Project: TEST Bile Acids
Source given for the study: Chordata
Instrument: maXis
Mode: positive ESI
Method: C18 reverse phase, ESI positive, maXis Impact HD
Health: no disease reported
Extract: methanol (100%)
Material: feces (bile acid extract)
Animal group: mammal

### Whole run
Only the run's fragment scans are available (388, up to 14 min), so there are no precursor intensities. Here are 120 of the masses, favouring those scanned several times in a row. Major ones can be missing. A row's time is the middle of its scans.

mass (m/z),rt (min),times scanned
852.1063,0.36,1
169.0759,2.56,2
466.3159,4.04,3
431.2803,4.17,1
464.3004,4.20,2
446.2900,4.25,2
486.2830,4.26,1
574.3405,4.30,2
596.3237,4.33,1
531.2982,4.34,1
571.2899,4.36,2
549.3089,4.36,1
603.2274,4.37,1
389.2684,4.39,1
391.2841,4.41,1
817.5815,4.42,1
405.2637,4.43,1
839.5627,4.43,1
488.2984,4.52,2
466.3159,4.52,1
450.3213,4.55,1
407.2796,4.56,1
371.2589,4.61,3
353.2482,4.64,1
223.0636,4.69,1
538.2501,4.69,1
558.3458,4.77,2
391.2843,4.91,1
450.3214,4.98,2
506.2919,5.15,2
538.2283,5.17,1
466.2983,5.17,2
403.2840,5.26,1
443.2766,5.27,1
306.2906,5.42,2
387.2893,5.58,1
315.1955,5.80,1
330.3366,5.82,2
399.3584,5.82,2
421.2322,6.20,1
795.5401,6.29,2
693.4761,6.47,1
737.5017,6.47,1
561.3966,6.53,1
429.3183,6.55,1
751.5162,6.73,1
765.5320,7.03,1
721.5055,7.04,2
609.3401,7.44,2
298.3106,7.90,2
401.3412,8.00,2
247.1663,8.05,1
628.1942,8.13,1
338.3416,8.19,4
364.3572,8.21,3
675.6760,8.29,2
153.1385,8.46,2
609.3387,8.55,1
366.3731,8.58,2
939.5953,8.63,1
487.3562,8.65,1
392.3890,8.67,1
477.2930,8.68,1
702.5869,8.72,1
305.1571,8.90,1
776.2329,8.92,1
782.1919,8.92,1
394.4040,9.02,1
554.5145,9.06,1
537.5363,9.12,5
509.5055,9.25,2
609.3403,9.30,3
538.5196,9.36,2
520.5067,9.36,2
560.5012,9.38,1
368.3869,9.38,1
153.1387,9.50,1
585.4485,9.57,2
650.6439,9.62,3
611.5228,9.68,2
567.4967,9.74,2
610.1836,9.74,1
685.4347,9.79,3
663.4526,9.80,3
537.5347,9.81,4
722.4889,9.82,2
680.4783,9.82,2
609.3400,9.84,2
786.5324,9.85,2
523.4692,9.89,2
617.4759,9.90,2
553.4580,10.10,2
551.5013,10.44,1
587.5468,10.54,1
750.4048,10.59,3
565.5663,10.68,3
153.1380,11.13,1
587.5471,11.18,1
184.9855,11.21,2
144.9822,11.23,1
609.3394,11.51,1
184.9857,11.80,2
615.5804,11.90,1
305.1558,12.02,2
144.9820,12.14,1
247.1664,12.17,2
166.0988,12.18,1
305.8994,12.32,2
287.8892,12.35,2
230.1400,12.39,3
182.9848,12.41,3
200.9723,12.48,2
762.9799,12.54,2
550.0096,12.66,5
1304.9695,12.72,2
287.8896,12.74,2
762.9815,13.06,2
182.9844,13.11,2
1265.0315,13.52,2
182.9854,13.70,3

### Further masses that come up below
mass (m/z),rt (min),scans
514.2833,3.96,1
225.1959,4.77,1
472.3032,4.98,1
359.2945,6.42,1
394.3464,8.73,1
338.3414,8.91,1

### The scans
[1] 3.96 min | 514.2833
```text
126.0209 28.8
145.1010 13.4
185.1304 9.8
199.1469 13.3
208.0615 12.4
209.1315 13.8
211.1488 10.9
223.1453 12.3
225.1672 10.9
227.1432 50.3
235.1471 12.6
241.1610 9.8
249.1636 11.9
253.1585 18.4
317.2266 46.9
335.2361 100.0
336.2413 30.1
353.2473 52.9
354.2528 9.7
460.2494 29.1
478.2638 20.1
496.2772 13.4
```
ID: Tentatively 7-oxo-taurodeoxycholate, CC(CCC(=O)NCCS(=O)(=O)O)C1CCC2C3C(=O)CC4CC(O)CCC4(C)C3CC(O)C12C (C26H43NO7S, [M+H]+). (p = 0.68). Class: Steroids and steroid derivatives.
Chance of each structure for C26H43NO7S [M+H]+:
7-oxo-taurodeoxycholate, CC(CCC(=O)NCCS(=O)(=O)O)C1CCC2C3C(=O)CC4CC(O)CCC4(C)C3CC(O)C12C (0.68)
none of these (0.32)
Peaks:
145.1010 = C11H13+
209.1315 = C16H17+
211.1488 = C16H19+
225.1672 = C14H25S+
227.1432 = C16H19O+
249.1636 = C19H21+
253.1585 = C18H21O+
317.2266 = C24H29+
335.2361 = C24H31O+
353.2473 = C24H33O2+
460.2494 = C23H40O7S+•
478.2638 = C26H40NO5S+ loss of 2 H2O

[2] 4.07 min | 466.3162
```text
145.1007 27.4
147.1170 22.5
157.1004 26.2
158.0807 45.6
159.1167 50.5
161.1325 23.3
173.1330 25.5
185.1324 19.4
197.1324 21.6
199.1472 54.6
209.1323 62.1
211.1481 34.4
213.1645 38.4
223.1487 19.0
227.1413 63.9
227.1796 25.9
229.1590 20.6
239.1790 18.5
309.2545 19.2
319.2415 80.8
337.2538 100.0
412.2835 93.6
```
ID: [M+H]+ of glycocholic acid (C26H43NO6); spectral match. CC(CCC(=O)NCC(=O)O)C1CCC2C3C(O)CC4CC(O)CCC4(C)C3CC(O)C12C Could also be glycohyocholic acid (CC(CCC(=O)NCC(=O)O)C1CCC2C3C(O)C(O)C4CC(O)CCC4(C)C3CCC12C). Compound class: Steroids and steroid derivatives.
Peaks:
145.1007 = C11H13+
147.1170 = C11H15+
157.1004 = C12H13+
158.0807 = C7H12NO3+
159.1167 = C12H15+
161.1325 = C12H17+
173.1330 = C13H17+
185.1324 = C14H17+
197.1324 = C15H17+
199.1472 = C15H19+
209.1323 = C16H17+
211.1481 = C16H19+
213.1645 = C16H21+
223.1487 = C17H19+
229.1590 = C16H21O+
239.1790 = C18H23+
319.2415 = C24H31+
337.2538 = C24H33O+
412.2835 = C26H38NO3+ loss of 3 H2O

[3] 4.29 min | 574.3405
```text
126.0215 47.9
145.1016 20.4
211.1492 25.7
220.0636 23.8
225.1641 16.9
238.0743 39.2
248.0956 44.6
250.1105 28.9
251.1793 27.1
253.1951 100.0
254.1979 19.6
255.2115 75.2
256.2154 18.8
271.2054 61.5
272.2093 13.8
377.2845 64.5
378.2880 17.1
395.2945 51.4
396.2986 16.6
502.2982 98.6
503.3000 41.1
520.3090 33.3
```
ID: Likely CC(CCC(O)C(C)C(=O)NCCS(=O)(=O)O)C1CCC2C3C(O)CC4CC(O)CCC4(C)C3CC(O)C12C or a close isomer (C29H51NO8S, [M+H]+). (p = 0.87). Class: Steroids and steroid derivatives.
Peaks:
126.0215 = C2H8NO3S+
145.1016 = C11H13+
220.0636 = C8H14NO4S+
225.1641 = C17H21+
238.0743 = C8H16NO5S+
248.0956 = C10H18NO4S+
250.1105 = C10H20NO4S+
251.1793 = C19H23+
253.1951 = C19H25+
255.2115 = C19H27+
271.2054 = C19H27O+
377.2845 = C27H37O+
395.2945 = C27H39O2+
502.2982 = C29H44NO4S+
520.3090 = C29H46NO5S+ loss of 3 H2O

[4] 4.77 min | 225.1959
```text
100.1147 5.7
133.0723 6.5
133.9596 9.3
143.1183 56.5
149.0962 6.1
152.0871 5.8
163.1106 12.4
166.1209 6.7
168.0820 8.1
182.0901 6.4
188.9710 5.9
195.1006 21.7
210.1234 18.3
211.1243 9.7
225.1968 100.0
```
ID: Tentatively Dicyclohexylurea, O=C(NC1CCCCC1)NC1CCCCC1 (C13H24N2O, [M+H]+).

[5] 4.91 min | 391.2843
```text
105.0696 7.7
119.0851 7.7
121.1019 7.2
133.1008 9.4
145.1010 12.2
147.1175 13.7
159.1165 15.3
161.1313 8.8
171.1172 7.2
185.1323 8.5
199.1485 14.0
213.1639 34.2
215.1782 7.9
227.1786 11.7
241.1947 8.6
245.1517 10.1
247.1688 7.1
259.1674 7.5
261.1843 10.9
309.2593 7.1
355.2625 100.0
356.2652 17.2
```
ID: [M+H-H2O]+, C24H40O5, CC(CCC(=O)O)C1CCC2C3C(O)CC4CC(O)CCC4(C)C3CC(O)C12C, cholic acid [level 2]. Belongs to Steroids and steroid derivatives.
Peaks:
105.0696 = C8H9+
119.0851 = C9H11+
121.1019 = C9H13+
133.1008 = C10H13+
145.1010 = C11H13+
147.1175 = C11H15+
159.1165 = C12H15+
171.1172 = C13H15+
185.1323 = C14H17+
199.1485 = C15H19+ loss of C9H20O4
213.1639 = C16H21+ loss of C8H18O4
227.1786 = C17H23+ loss of C7H16O4
241.1947 = C18H25+ loss of C6H14O4
247.1688 = C16H23O2+ loss of C8H16O2
261.1843 = C17H25O2+ loss of C7H14O2
355.2625 = C24H35O2+ loss of 2 H2O

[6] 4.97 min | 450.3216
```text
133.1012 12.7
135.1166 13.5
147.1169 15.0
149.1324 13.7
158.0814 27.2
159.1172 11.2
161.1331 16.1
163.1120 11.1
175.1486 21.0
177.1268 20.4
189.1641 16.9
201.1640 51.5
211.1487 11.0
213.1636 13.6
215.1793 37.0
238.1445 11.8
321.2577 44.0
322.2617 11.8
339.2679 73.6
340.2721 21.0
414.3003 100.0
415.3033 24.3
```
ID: Likely Glycoursodeoxycholic acid, CC(CCC(=O)NCC(=O)O)C1CCC2C3C(O)CC4CC(O)CCC4(C)C3CCC12C (C26H43NO5, [M+H]+). (p = 0.84). Class: Steroids and steroid derivatives.
Chance of each structure for C26H43NO5 [M+H]+:
Glycoursodeoxycholic acid, CC(CCC(=O)NCC(=O)O)C1CCC2C3C(O)CC4CC(O)CCC4(C)C3CCC12C (0.84)
glycodeoxycholic acid, CC(CCC(=O)NCC(=O)O)C1CCC2C3CCC4CC(O)CCC4(C)C3CC(O)C12C (0.03)
none of these (0.13)
Peaks:
133.1012 = C10H13+
135.1166 = C10H15+
147.1169 = C11H15+
149.1324 = C11H17+
158.0814 = C7H12NO3+ (*C(C)CCC(=O)NCC(=O)O)
159.1172 = C12H15+
161.1331 = C12H17+
163.1120 = C11H15O+
175.1486 = C13H19+
177.1268 = C12H17O+
189.1641 = C14H21+
201.1640 = C15H21+
211.1487 = C16H19+
213.1636 = C16H21+
215.1793 = C16H23+
238.1445 = C13H20NO3+
321.2577 = C24H33+
339.2679 = C24H35O+
414.3003 = C26H40NO3+ loss of 2 H2O

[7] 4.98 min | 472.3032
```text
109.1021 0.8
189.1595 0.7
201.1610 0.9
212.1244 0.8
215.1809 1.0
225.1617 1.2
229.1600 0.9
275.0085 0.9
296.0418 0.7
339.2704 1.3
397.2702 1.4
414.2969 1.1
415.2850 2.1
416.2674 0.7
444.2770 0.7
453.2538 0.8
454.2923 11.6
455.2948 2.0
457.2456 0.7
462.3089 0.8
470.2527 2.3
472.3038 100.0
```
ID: Elutes with scan 6, and the two masses fit one molecule, C26H43NO5, as [M+H]+ there and [M+Na]+ here. From this scan alone: [M+Na]+ of C26H43NO5; a weak lead is glycodeoxycholic acid, CC(CCC(=O)NCC(=O)O)C1CCC2C3CCC4CC(O)CCC4(C)C3CC(O)C12C or something close to it. (p = 0.56). Class: Steroids and steroid derivatives.
Chance of each structure for C26H43NO5 [M+Na]+:
glycodeoxycholic acid, CC(CCC(=O)NCC(=O)O)C1CCC2C3CCC4CC(O)CCC4(C)C3CC(O)C12C (0.23)
Glycohyodeoxycholic acid, CC(CCC(=O)NCC(=O)O)C1CCC2C3CC(O)C4CC(O)CCC4(C)C3CCC12C (0.05)
none of these (0.72)
Peaks:
109.1021 = C8H13+
397.2702 = C24H38NaO3+ loss of C2H5NO2
414.2969 = C24H41NNaO3+ loss of C2H2O2
415.2850 = C26H39O4+
454.2923 = C26H41NNaO4+ loss of H2O
472.3038 = precursor

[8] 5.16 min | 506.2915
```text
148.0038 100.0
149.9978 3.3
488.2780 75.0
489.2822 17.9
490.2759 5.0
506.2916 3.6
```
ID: C26H45NO5S, seen as [M+Na]+. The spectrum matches Taurolithocholic acid, OC1CCC2(C)C(CCC3C2CCC2(C)C(C(C)CCC(=O)NCCS(=O)(=O)O)CCC32)C1 (MSI level 2). Ambiguous: CC(CCC(=O)NCCS(=O)(=O)O)C1CCC2C3CCC4CCCCC4(C)C3CC(O)C12C fits too. (Lipids and lipid-like molecules / Steroids and steroid derivatives)

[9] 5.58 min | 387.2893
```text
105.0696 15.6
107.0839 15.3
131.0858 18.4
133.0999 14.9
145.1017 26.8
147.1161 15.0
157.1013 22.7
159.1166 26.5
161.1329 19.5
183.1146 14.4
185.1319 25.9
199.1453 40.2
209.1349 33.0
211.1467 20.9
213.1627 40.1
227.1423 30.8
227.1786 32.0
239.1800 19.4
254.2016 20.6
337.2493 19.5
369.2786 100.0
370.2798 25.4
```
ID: Best structure, with high confidence: Cholic Acid, Methyl Ester, COC(=O)CCC(C)C1CCC2C3C(O)CC4CC(O)CCC4(C)C3CC(O)C12C (C25H42O5, [M+H-2H2O]+). (p = 0.91). Class: Steroids and steroid derivatives.
Chance of each structure for C25H42O5 [M+H-2H2O]+:
Cholic Acid, Methyl Ester, COC(=O)CCC(C)C1CCC2C3C(O)CC4CC(O)CCC4(C)C3CC(O)C12C (0.91)
none of these (0.09)
Peaks:
105.0696 = C8H9+
131.0858 = C10H11+
145.1017 = C11H13+
147.1161 = C11H15+
157.1013 = C12H13+
159.1166 = C12H15+
161.1329 = C12H17+
185.1319 = C14H17+
227.1423 = C16H19O+ loss of C9H20O2
227.1786 = C17H23+ loss of C8H16O3
239.1800 = C18H23+ loss of C7H16O3
369.2786 = C25H37O2+ loss of H2O

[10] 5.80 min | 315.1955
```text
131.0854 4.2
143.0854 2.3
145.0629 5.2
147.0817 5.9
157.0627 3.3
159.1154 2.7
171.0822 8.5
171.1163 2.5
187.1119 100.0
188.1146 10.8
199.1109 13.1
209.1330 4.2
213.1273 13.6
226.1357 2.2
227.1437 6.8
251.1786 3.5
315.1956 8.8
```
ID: Neutral formula C20H26O3 ([M+H]+); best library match 1,4a-dimethyl-9-oxo-7-propan-2-yl-3,4,10,10a-tetrahydro-2H-phenanthrene-1-carboxylic acid, SMILES CC(C)c1ccc2c(c1)C(=O)CC1C(C)(C(=O)O)CCCC21C. No standard was run, so an isomer is possible. Compound class: Prenol lipids.
Peaks:
131.0854 = C10H11+ loss of C10H16O3
143.0854 = C11H11+ loss of C9H16O3
171.1163 = C13H15+ loss of C7H12O3
187.1119 = C13H15O+ loss of C7H12O2
199.1109 = C14H15O+ loss of C6H12O2
209.1330 = C16H17+ loss of C4H10O3
213.1273 = C15H17O+ loss of C5H10O2
227.1437 = C16H19O+ loss of C4H8O2
251.1786 = C19H23+ loss of CH2O2 + H2O
315.1956 = precursor

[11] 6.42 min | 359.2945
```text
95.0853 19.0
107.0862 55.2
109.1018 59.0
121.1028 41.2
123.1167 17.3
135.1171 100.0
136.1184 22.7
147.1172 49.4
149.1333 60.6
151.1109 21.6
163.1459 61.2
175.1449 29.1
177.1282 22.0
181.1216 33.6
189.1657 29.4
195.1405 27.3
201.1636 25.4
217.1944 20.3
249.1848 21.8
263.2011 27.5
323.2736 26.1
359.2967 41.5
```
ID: [M+H-H2O]+ of C24H40O3; a weak lead is Lithocholic acid, CC(CCC(=O)O)C1CCC2C3CCC4CC(O)CCC4(C)C3CCC12C or something close to it. (p = 0.53). Class: Steroids and steroid derivatives.
Chance of each structure for C24H40O3 [M+H-H2O]+:
Lithocholic acid, CC(CCC(=O)O)C1CCC2C3CCC4CC(O)CCC4(C)C3CCC12C (0.47)
CC(CCC(=O)O)C1CCC2C3CCC4CCCC(O)C4(C)C3CCC12C (0.04)
CC(CCC1CCC2C3CCC4CC(O)CCC4(C)C3CCC12C)C(=O)O (0.03)
none of these (0.46)
Peaks:
95.0853 = C7H11+
107.0862 = C8H11+
109.1018 = C8H13+
123.1167 = C9H15+
135.1171 = C10H15+
147.1172 = C11H15+
149.1333 = C11H17+
151.1109 = C10H15O+
177.1282 = C12H17O+ loss of C12H22O
181.1216 = C11H17O2+ loss of C13H22
201.1636 = C15H21+ loss of C9H18O2
217.1944 = C16H25+ loss of C8H14O2
249.1848 = C16H25O2+ loss of C8H14
263.2011 = C17H27O2+ loss of C7H12
323.2736 = C24H35+ loss of 2 H2O
359.2967 = precursor

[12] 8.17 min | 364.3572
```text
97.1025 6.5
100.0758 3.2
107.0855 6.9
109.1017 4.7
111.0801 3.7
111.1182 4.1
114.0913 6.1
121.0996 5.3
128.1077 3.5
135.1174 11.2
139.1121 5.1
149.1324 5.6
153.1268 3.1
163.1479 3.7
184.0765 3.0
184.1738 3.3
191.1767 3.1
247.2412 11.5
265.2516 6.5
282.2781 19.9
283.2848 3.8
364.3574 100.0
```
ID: Tentatively the lipid FA 18:1 amide of cyclohexylamine (C24H45NO, [M+H]+). (p = 0.60).
Peaks:
100.0758 = C5H10NO+
107.0855 = C8H11+
109.1017 = C8H13+
111.0801 = C7H11O+
114.0913 = C6H12NO+
128.1077 = C7H14NO+
135.1174 = C10H15+
139.1121 = C9H15O+
149.1324 = C11H17+
153.1268 = C10H17O+
163.1479 = C12H19+
247.2412 = C18H31+ loss of C6H15NO
265.2516 = C18H33O+ loss of C6H13N
282.2781 = C18H36NO+ loss of C6H10
364.3574 = precursor

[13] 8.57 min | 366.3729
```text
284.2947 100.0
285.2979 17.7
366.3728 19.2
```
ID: Likely N-cyclohexyloctadecanamide, CCCCCCCCCCCCCCCCCC(=O)NC1CCCCC1 or a close isomer (C24H47NO, [M+H]+). (p = 0.78). Class: Fatty Acyls.
Peaks:
284.2947 = C18H38NO+ loss of C6H10
366.3728 = precursor

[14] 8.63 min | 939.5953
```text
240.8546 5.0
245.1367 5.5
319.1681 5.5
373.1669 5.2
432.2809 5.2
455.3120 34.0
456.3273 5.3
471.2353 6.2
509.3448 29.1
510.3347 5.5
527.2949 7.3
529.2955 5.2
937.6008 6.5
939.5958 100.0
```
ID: Tentatively CC(C)(C)c1cc(CCC(=O)OCC(CO)(COC(=O)CCc2cc(C(C)(C)C)c(O)c(C(C)(C)C)c2)COC(=O)CCc2cc(C(C)(C)C)c(O)c(C(C)(C)C)c2)cc(C(C)(C)C)c1O (C56H84O10, [M+Na]+). This ion alone may not settle the call. (p = 0.68).
Peaks:
245.1367 = C10H22NaO5+
319.1681 = C22H23O2+
432.2809 = C33H36+•
455.3120 = C27H44NaO4+
471.2353 = C25H36NaO7+
509.3448 = C27H50NaO7+
510.3347 = C32H46O5+•
529.2955 = C34H41O5+
939.5958 = precursor

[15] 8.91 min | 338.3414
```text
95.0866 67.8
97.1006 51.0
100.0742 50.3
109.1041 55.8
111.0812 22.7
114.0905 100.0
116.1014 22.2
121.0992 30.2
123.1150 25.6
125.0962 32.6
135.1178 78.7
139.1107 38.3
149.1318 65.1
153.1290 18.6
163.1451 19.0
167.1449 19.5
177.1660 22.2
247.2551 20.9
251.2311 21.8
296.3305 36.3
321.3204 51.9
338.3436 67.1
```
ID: Tentatively the lipid FA 22:1 amide (C22H43NO, [M+H]+).

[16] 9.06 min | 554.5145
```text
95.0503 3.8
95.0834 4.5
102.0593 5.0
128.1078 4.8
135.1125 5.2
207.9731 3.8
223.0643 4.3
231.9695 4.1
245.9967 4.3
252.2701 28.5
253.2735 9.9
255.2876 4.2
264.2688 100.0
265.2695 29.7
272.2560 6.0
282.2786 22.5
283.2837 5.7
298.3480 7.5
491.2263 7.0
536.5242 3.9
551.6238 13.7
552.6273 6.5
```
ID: Tentatively the lipid Cer 34:1;O3 (C34H67NO4, [M+H]+). This scan alone may not settle the call. (p = 0.51).
Peaks:
128.1078 = C7H14NO+
264.2688 = C18H34N+
282.2786 = C18H36NO+

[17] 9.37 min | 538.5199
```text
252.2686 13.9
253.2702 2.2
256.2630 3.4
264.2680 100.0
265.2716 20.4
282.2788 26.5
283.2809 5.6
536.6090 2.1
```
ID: [M+H]+ of Cer 18:1;O2/16:0, C34H67NO3 (rule-based lipid annotation).
Peaks:
252.2686 = C17H34N+
264.2680 = C18H34N+
282.2788 = C18H36NO+

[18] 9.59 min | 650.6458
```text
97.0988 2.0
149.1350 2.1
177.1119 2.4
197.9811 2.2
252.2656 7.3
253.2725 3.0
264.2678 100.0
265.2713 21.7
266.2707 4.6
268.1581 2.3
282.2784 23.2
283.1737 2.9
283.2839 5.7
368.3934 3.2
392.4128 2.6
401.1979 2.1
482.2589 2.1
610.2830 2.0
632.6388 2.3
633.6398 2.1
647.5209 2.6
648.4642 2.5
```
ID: The fragments point to ceramide: Cer 18:1;O2/24:0, C42H83NO3, [M+H]+. Double-bond positions are not determined.
Peaks:
264.2678 = C18H34N+
282.2784 = C18H36NO+

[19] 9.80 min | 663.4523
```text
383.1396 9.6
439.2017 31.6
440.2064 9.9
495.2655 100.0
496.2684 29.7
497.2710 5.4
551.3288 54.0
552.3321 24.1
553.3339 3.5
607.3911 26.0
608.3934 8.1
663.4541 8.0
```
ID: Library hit: Tris(2,4-di-tert-butylphenyl)phosphate; C42H63O4P; [M+H]+; CC(C)(C)c1ccc(OP(=O)(Oc2ccc(C(C)(C)C)cc2C(C)(C)C)Oc2ccc(C(C)(C)C)cc2C(C)(C)C)c(C(C)(C)C)c1. Compound class: Organic acids and derivatives > Organic phosphoric acids and derivatives.
Peaks:
383.1396 = C22H24O4P+
439.2017 = C26H32O4P+
495.2655 = C30H40O4P+ loss of C12H24
551.3288 = C34H48O4P+ loss of C8H16
607.3911 = C38H56O4P+ loss of C4H8
663.4541 = precursor

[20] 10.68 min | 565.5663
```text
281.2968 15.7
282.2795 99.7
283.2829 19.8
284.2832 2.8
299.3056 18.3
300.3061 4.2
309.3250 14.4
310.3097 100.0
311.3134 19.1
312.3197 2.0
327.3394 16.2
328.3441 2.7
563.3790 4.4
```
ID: Likely N-[2-(hexadecanoylamino)ethyl]octadecanamide, CCCCCCCCCCCCCCCCCC(=O)NCCNC(=O)CCCCCCCCCCCCCCC or a close isomer (C36H72N2O2, [M+H]+). (p = 0.73). Class: Fatty Acyls.
Peaks:
282.2795 = C18H36NO+
299.3056 = C18H39N2O+
310.3097 = C20H40NO+

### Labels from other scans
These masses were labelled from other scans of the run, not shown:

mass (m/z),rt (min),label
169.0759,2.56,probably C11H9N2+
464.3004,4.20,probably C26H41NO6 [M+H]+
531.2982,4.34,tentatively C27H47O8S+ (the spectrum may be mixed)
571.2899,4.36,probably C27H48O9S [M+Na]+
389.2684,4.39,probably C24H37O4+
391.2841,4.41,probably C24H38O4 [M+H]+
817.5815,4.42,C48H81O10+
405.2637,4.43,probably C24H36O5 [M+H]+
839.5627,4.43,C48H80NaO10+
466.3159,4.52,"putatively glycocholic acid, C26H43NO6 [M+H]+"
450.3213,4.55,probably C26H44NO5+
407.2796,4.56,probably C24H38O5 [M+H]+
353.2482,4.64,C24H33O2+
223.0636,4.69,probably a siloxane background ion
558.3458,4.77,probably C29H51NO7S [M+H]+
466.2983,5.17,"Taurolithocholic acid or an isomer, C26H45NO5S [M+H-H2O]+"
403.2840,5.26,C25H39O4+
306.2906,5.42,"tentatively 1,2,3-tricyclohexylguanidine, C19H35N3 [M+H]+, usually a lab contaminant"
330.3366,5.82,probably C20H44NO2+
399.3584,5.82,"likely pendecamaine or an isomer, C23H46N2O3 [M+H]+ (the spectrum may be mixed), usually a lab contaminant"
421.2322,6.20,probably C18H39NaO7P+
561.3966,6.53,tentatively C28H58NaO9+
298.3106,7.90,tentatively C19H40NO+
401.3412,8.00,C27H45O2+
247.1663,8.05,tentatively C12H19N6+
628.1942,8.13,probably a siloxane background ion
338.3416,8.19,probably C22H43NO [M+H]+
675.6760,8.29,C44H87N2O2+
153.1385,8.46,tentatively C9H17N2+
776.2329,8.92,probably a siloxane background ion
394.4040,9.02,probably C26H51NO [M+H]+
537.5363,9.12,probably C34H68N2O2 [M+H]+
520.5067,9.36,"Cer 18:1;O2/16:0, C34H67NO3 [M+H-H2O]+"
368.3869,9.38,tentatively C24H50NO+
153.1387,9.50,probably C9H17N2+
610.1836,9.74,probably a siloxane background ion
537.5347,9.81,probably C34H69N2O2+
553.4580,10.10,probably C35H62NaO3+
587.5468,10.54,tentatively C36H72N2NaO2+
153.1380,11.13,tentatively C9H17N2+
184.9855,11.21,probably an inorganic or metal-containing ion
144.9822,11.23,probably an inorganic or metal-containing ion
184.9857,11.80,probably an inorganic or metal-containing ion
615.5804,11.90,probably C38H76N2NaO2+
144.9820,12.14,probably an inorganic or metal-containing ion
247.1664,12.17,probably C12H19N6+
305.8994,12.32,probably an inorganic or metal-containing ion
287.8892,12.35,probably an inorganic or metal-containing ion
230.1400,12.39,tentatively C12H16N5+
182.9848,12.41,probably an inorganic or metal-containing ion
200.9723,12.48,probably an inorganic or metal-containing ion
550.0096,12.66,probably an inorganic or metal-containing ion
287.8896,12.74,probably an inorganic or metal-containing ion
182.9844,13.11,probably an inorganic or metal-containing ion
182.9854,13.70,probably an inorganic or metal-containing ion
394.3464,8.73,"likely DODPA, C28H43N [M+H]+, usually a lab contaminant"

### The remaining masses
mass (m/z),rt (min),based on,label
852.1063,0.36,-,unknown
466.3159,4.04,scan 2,"putatively glycocholic acid or an isomer, C26H43NO6 [M+H]+"
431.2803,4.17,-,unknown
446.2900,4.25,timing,probably [M+H-H2O]+ of the molecule that gives 464.3004 (C26H41NO6)
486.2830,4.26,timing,probably [M+Na]+ of the molecule that gives 464.3004 (C26H41NO6)
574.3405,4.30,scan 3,"likely CC(CCC(O)C(C)C(=O)NCCS(=O)(=O)O)C1CCC2C3C(O)CC4CC(O)CCC4(C)C3CC(O)C12C or an isomer, C29H51NO8S [M+H]+"
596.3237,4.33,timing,probably [M+Na]+ of the molecule that gives 574.3405 (C29H51NO8S)
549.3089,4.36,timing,probably [M+H]+ of the molecule that gives 571.2899 (C27H48O9S)
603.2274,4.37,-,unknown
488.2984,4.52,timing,probably [M+Na]+ of the molecule that gives 466.3159 (putatively glycocholic acid)
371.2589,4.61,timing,probably [M+H-2H2O]+ of the molecule that gives 407.2796 (C24H38O5)
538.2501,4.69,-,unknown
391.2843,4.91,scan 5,"putatively cholic acid, C24H40O5 [M+H-H2O]+"
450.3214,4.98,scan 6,"likely Glycoursodeoxycholic acid, C26H43NO5 [M+H]+"
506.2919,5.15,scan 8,"putatively Taurolithocholic acid or an isomer, C26H45NO5S [M+Na]+"
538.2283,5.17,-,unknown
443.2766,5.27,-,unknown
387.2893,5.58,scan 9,"Cholic Acid, Methyl Ester, C25H42O5 [M+H-2H2O]+"
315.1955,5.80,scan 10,"putatively 1,4a-dimethyl-9-oxo-7-propan-2-yl-3,4,10,10a-tetrahydro-2H-phenanthrene-1-carboxylic acid, C20H26O3 [M+H]+"
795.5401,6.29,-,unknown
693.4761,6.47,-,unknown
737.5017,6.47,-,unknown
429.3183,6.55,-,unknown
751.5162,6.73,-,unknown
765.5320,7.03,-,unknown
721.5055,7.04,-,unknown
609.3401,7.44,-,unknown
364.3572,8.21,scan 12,"tentatively FA 18:1 amide of cyclohexylamine, C24H45NO [M+H]+, usually a lab contaminant"
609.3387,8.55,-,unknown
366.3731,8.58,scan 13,"likely N-cyclohexyloctadecanamide or an isomer, C24H47NO [M+H]+, usually a lab contaminant"
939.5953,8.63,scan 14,"tentatively CC(C)(C)c1cc(CCC(=O)OCC(CO)(COC(=O)CCc2cc(C(C)(C)C)c(O)c(C(C)(C)C)c2)COC(=O)CCc2cc(C(C)(C)C)c(O)c(C(C)(C)C)c2)cc(C(C)(C)C)c1O, C56H84O10 [M+Na]+, usually a lab contaminant"
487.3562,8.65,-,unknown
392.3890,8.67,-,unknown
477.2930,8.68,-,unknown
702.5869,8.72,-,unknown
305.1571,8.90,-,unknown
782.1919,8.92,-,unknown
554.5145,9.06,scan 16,"tentatively Cer 34:1;O3, C34H67NO4 [M+H]+"
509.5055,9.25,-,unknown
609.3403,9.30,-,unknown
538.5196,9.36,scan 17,"Cer 18:1;O2/16:0, C34H67NO3 [M+H]+"
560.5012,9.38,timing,probably [M+Na]+ of the molecule that gives 538.5196 (Cer 18:1;O2/16:0)
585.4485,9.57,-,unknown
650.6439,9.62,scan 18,"Cer 18:1;O2/24:0, C42H83NO3 [M+H]+"
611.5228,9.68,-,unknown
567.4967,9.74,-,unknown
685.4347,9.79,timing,"probably [M+Na]+ of the molecule that gives 663.4526 (putatively Tris(2,4-di-tert-butylphenyl)phosphate), usually a lab contaminant"
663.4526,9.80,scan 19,"putatively Tris(2,4-di-tert-butylphenyl)phosphate, C42H63O4P [M+H]+, usually a lab contaminant"
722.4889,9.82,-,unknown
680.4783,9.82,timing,"probably [M+NH4]+ of the molecule that gives 663.4526 (putatively Tris(2,4-di-tert-butylphenyl)phosphate), usually a lab contaminant"
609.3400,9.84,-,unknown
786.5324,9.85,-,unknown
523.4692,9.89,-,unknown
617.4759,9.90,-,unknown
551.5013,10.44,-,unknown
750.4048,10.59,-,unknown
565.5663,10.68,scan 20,"likely N-[2-(hexadecanoylamino)ethyl]octadecanamide or an isomer, C36H72N2O2 [M+H]+, usually a lab contaminant"
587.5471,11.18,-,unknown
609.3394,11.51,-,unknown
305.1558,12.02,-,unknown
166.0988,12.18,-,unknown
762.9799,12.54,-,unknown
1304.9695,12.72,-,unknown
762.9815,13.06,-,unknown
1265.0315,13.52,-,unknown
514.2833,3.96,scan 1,"tentatively 7-oxo-taurodeoxycholate, C26H43NO7S [M+H]+"
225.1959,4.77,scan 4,"tentatively Dicyclohexylurea, C13H24N2O [M+H]+, usually a lab contaminant"
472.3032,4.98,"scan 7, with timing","tentatively glycodeoxycholic acid or an isomer, C26H43NO5 [M+Na]+, though it may just be [M+Na]+ of the molecule that gives 450.3214 (likely Glycoursodeoxycholic acid)"
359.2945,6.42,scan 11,"tentatively Lithocholic acid or an isomer, C24H40O3 [M+H-H2O]+"
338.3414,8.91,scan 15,"tentatively FA 22:1 amide, C22H43NO [M+H]+, usually a lab contaminant"

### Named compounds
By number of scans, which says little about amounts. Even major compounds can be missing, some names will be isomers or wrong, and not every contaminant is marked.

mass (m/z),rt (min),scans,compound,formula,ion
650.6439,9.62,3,Cer 18:1;O2/24:0,C42H83NO3,[M+H]+
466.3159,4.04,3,putatively glycocholic acid or an isomer,C26H43NO6,[M+H]+
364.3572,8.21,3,"tentatively FA 18:1 amide of cyclohexylamine, usually a lab contaminant",C24H45NO,[M+H]+
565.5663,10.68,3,"likely N-[2-(hexadecanoylamino)ethyl]octadecanamide or an isomer, usually a lab contaminant",C36H72N2O2,[M+H]+
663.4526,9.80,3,"putatively Tris(2,4-di-tert-butylphenyl)phosphate, usually a lab contaminant",C42H63O4P,[M+H]+
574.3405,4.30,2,likely CC(CCC(O)C(C)C(=O)NCCS(=O)(=O)O)C1CCC2C3C(O)CC4CC(O)CCC4(C)C3CC(O)C12C or an isomer,C29H51NO8S,[M+H]+
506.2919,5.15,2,putatively Taurolithocholic acid or an isomer,C26H45NO5S,[M+Na]+
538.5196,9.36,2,Cer 18:1;O2/16:0,C34H67NO3,[M+H]+
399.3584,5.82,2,"likely pendecamaine or an isomer (the spectrum may be mixed), usually a lab contaminant",C23H46N2O3,[M+H]+
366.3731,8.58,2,"likely N-cyclohexyloctadecanamide or an isomer, usually a lab contaminant",C24H47NO,[M+H]+
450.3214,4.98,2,likely Glycoursodeoxycholic acid,C26H43NO5,[M+H]+
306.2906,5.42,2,"tentatively 1,2,3-tricyclohexylguanidine, usually a lab contaminant",C19H35N3,[M+H]+
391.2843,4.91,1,putatively cholic acid,C24H40O5,[M+H-H2O]+
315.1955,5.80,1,"putatively 1,4a-dimethyl-9-oxo-7-propan-2-yl-3,4,10,10a-tetrahydro-2H-phenanthrene-1-carboxylic acid",C20H26O3,[M+H]+
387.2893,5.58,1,"Cholic Acid, Methyl Ester",C25H42O5,[M+H-2H2O]+
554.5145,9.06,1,tentatively Cer 34:1;O3,C34H67NO4,[M+H]+
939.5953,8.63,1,"tentatively CC(C)(C)c1cc(CCC(=O)OCC(CO)(COC(=O)CCc2cc(C(C)(C)C)c(O)c(C(C)(C)C)c2)COC(=O)CCc2cc(C(C)(C)C)c(O)c(C(C)(C)C)c2)cc(C(C)(C)C)c1O, usually a lab contaminant",C56H84O10,[M+Na]+
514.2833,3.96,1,tentatively 7-oxo-taurodeoxycholate,C26H43NO7S,[M+H]+
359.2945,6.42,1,tentatively Lithocholic acid or an isomer,C24H40O3,[M+H-H2O]+
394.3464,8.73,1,"likely DODPA, usually a lab contaminant",C28H43N,[M+H]+
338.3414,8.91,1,"tentatively FA 22:1 amide, usually a lab contaminant",C22H43NO,[M+H]+
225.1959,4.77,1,"tentatively Dicyclohexylurea, usually a lab contaminant",C13H24N2O,[M+H]+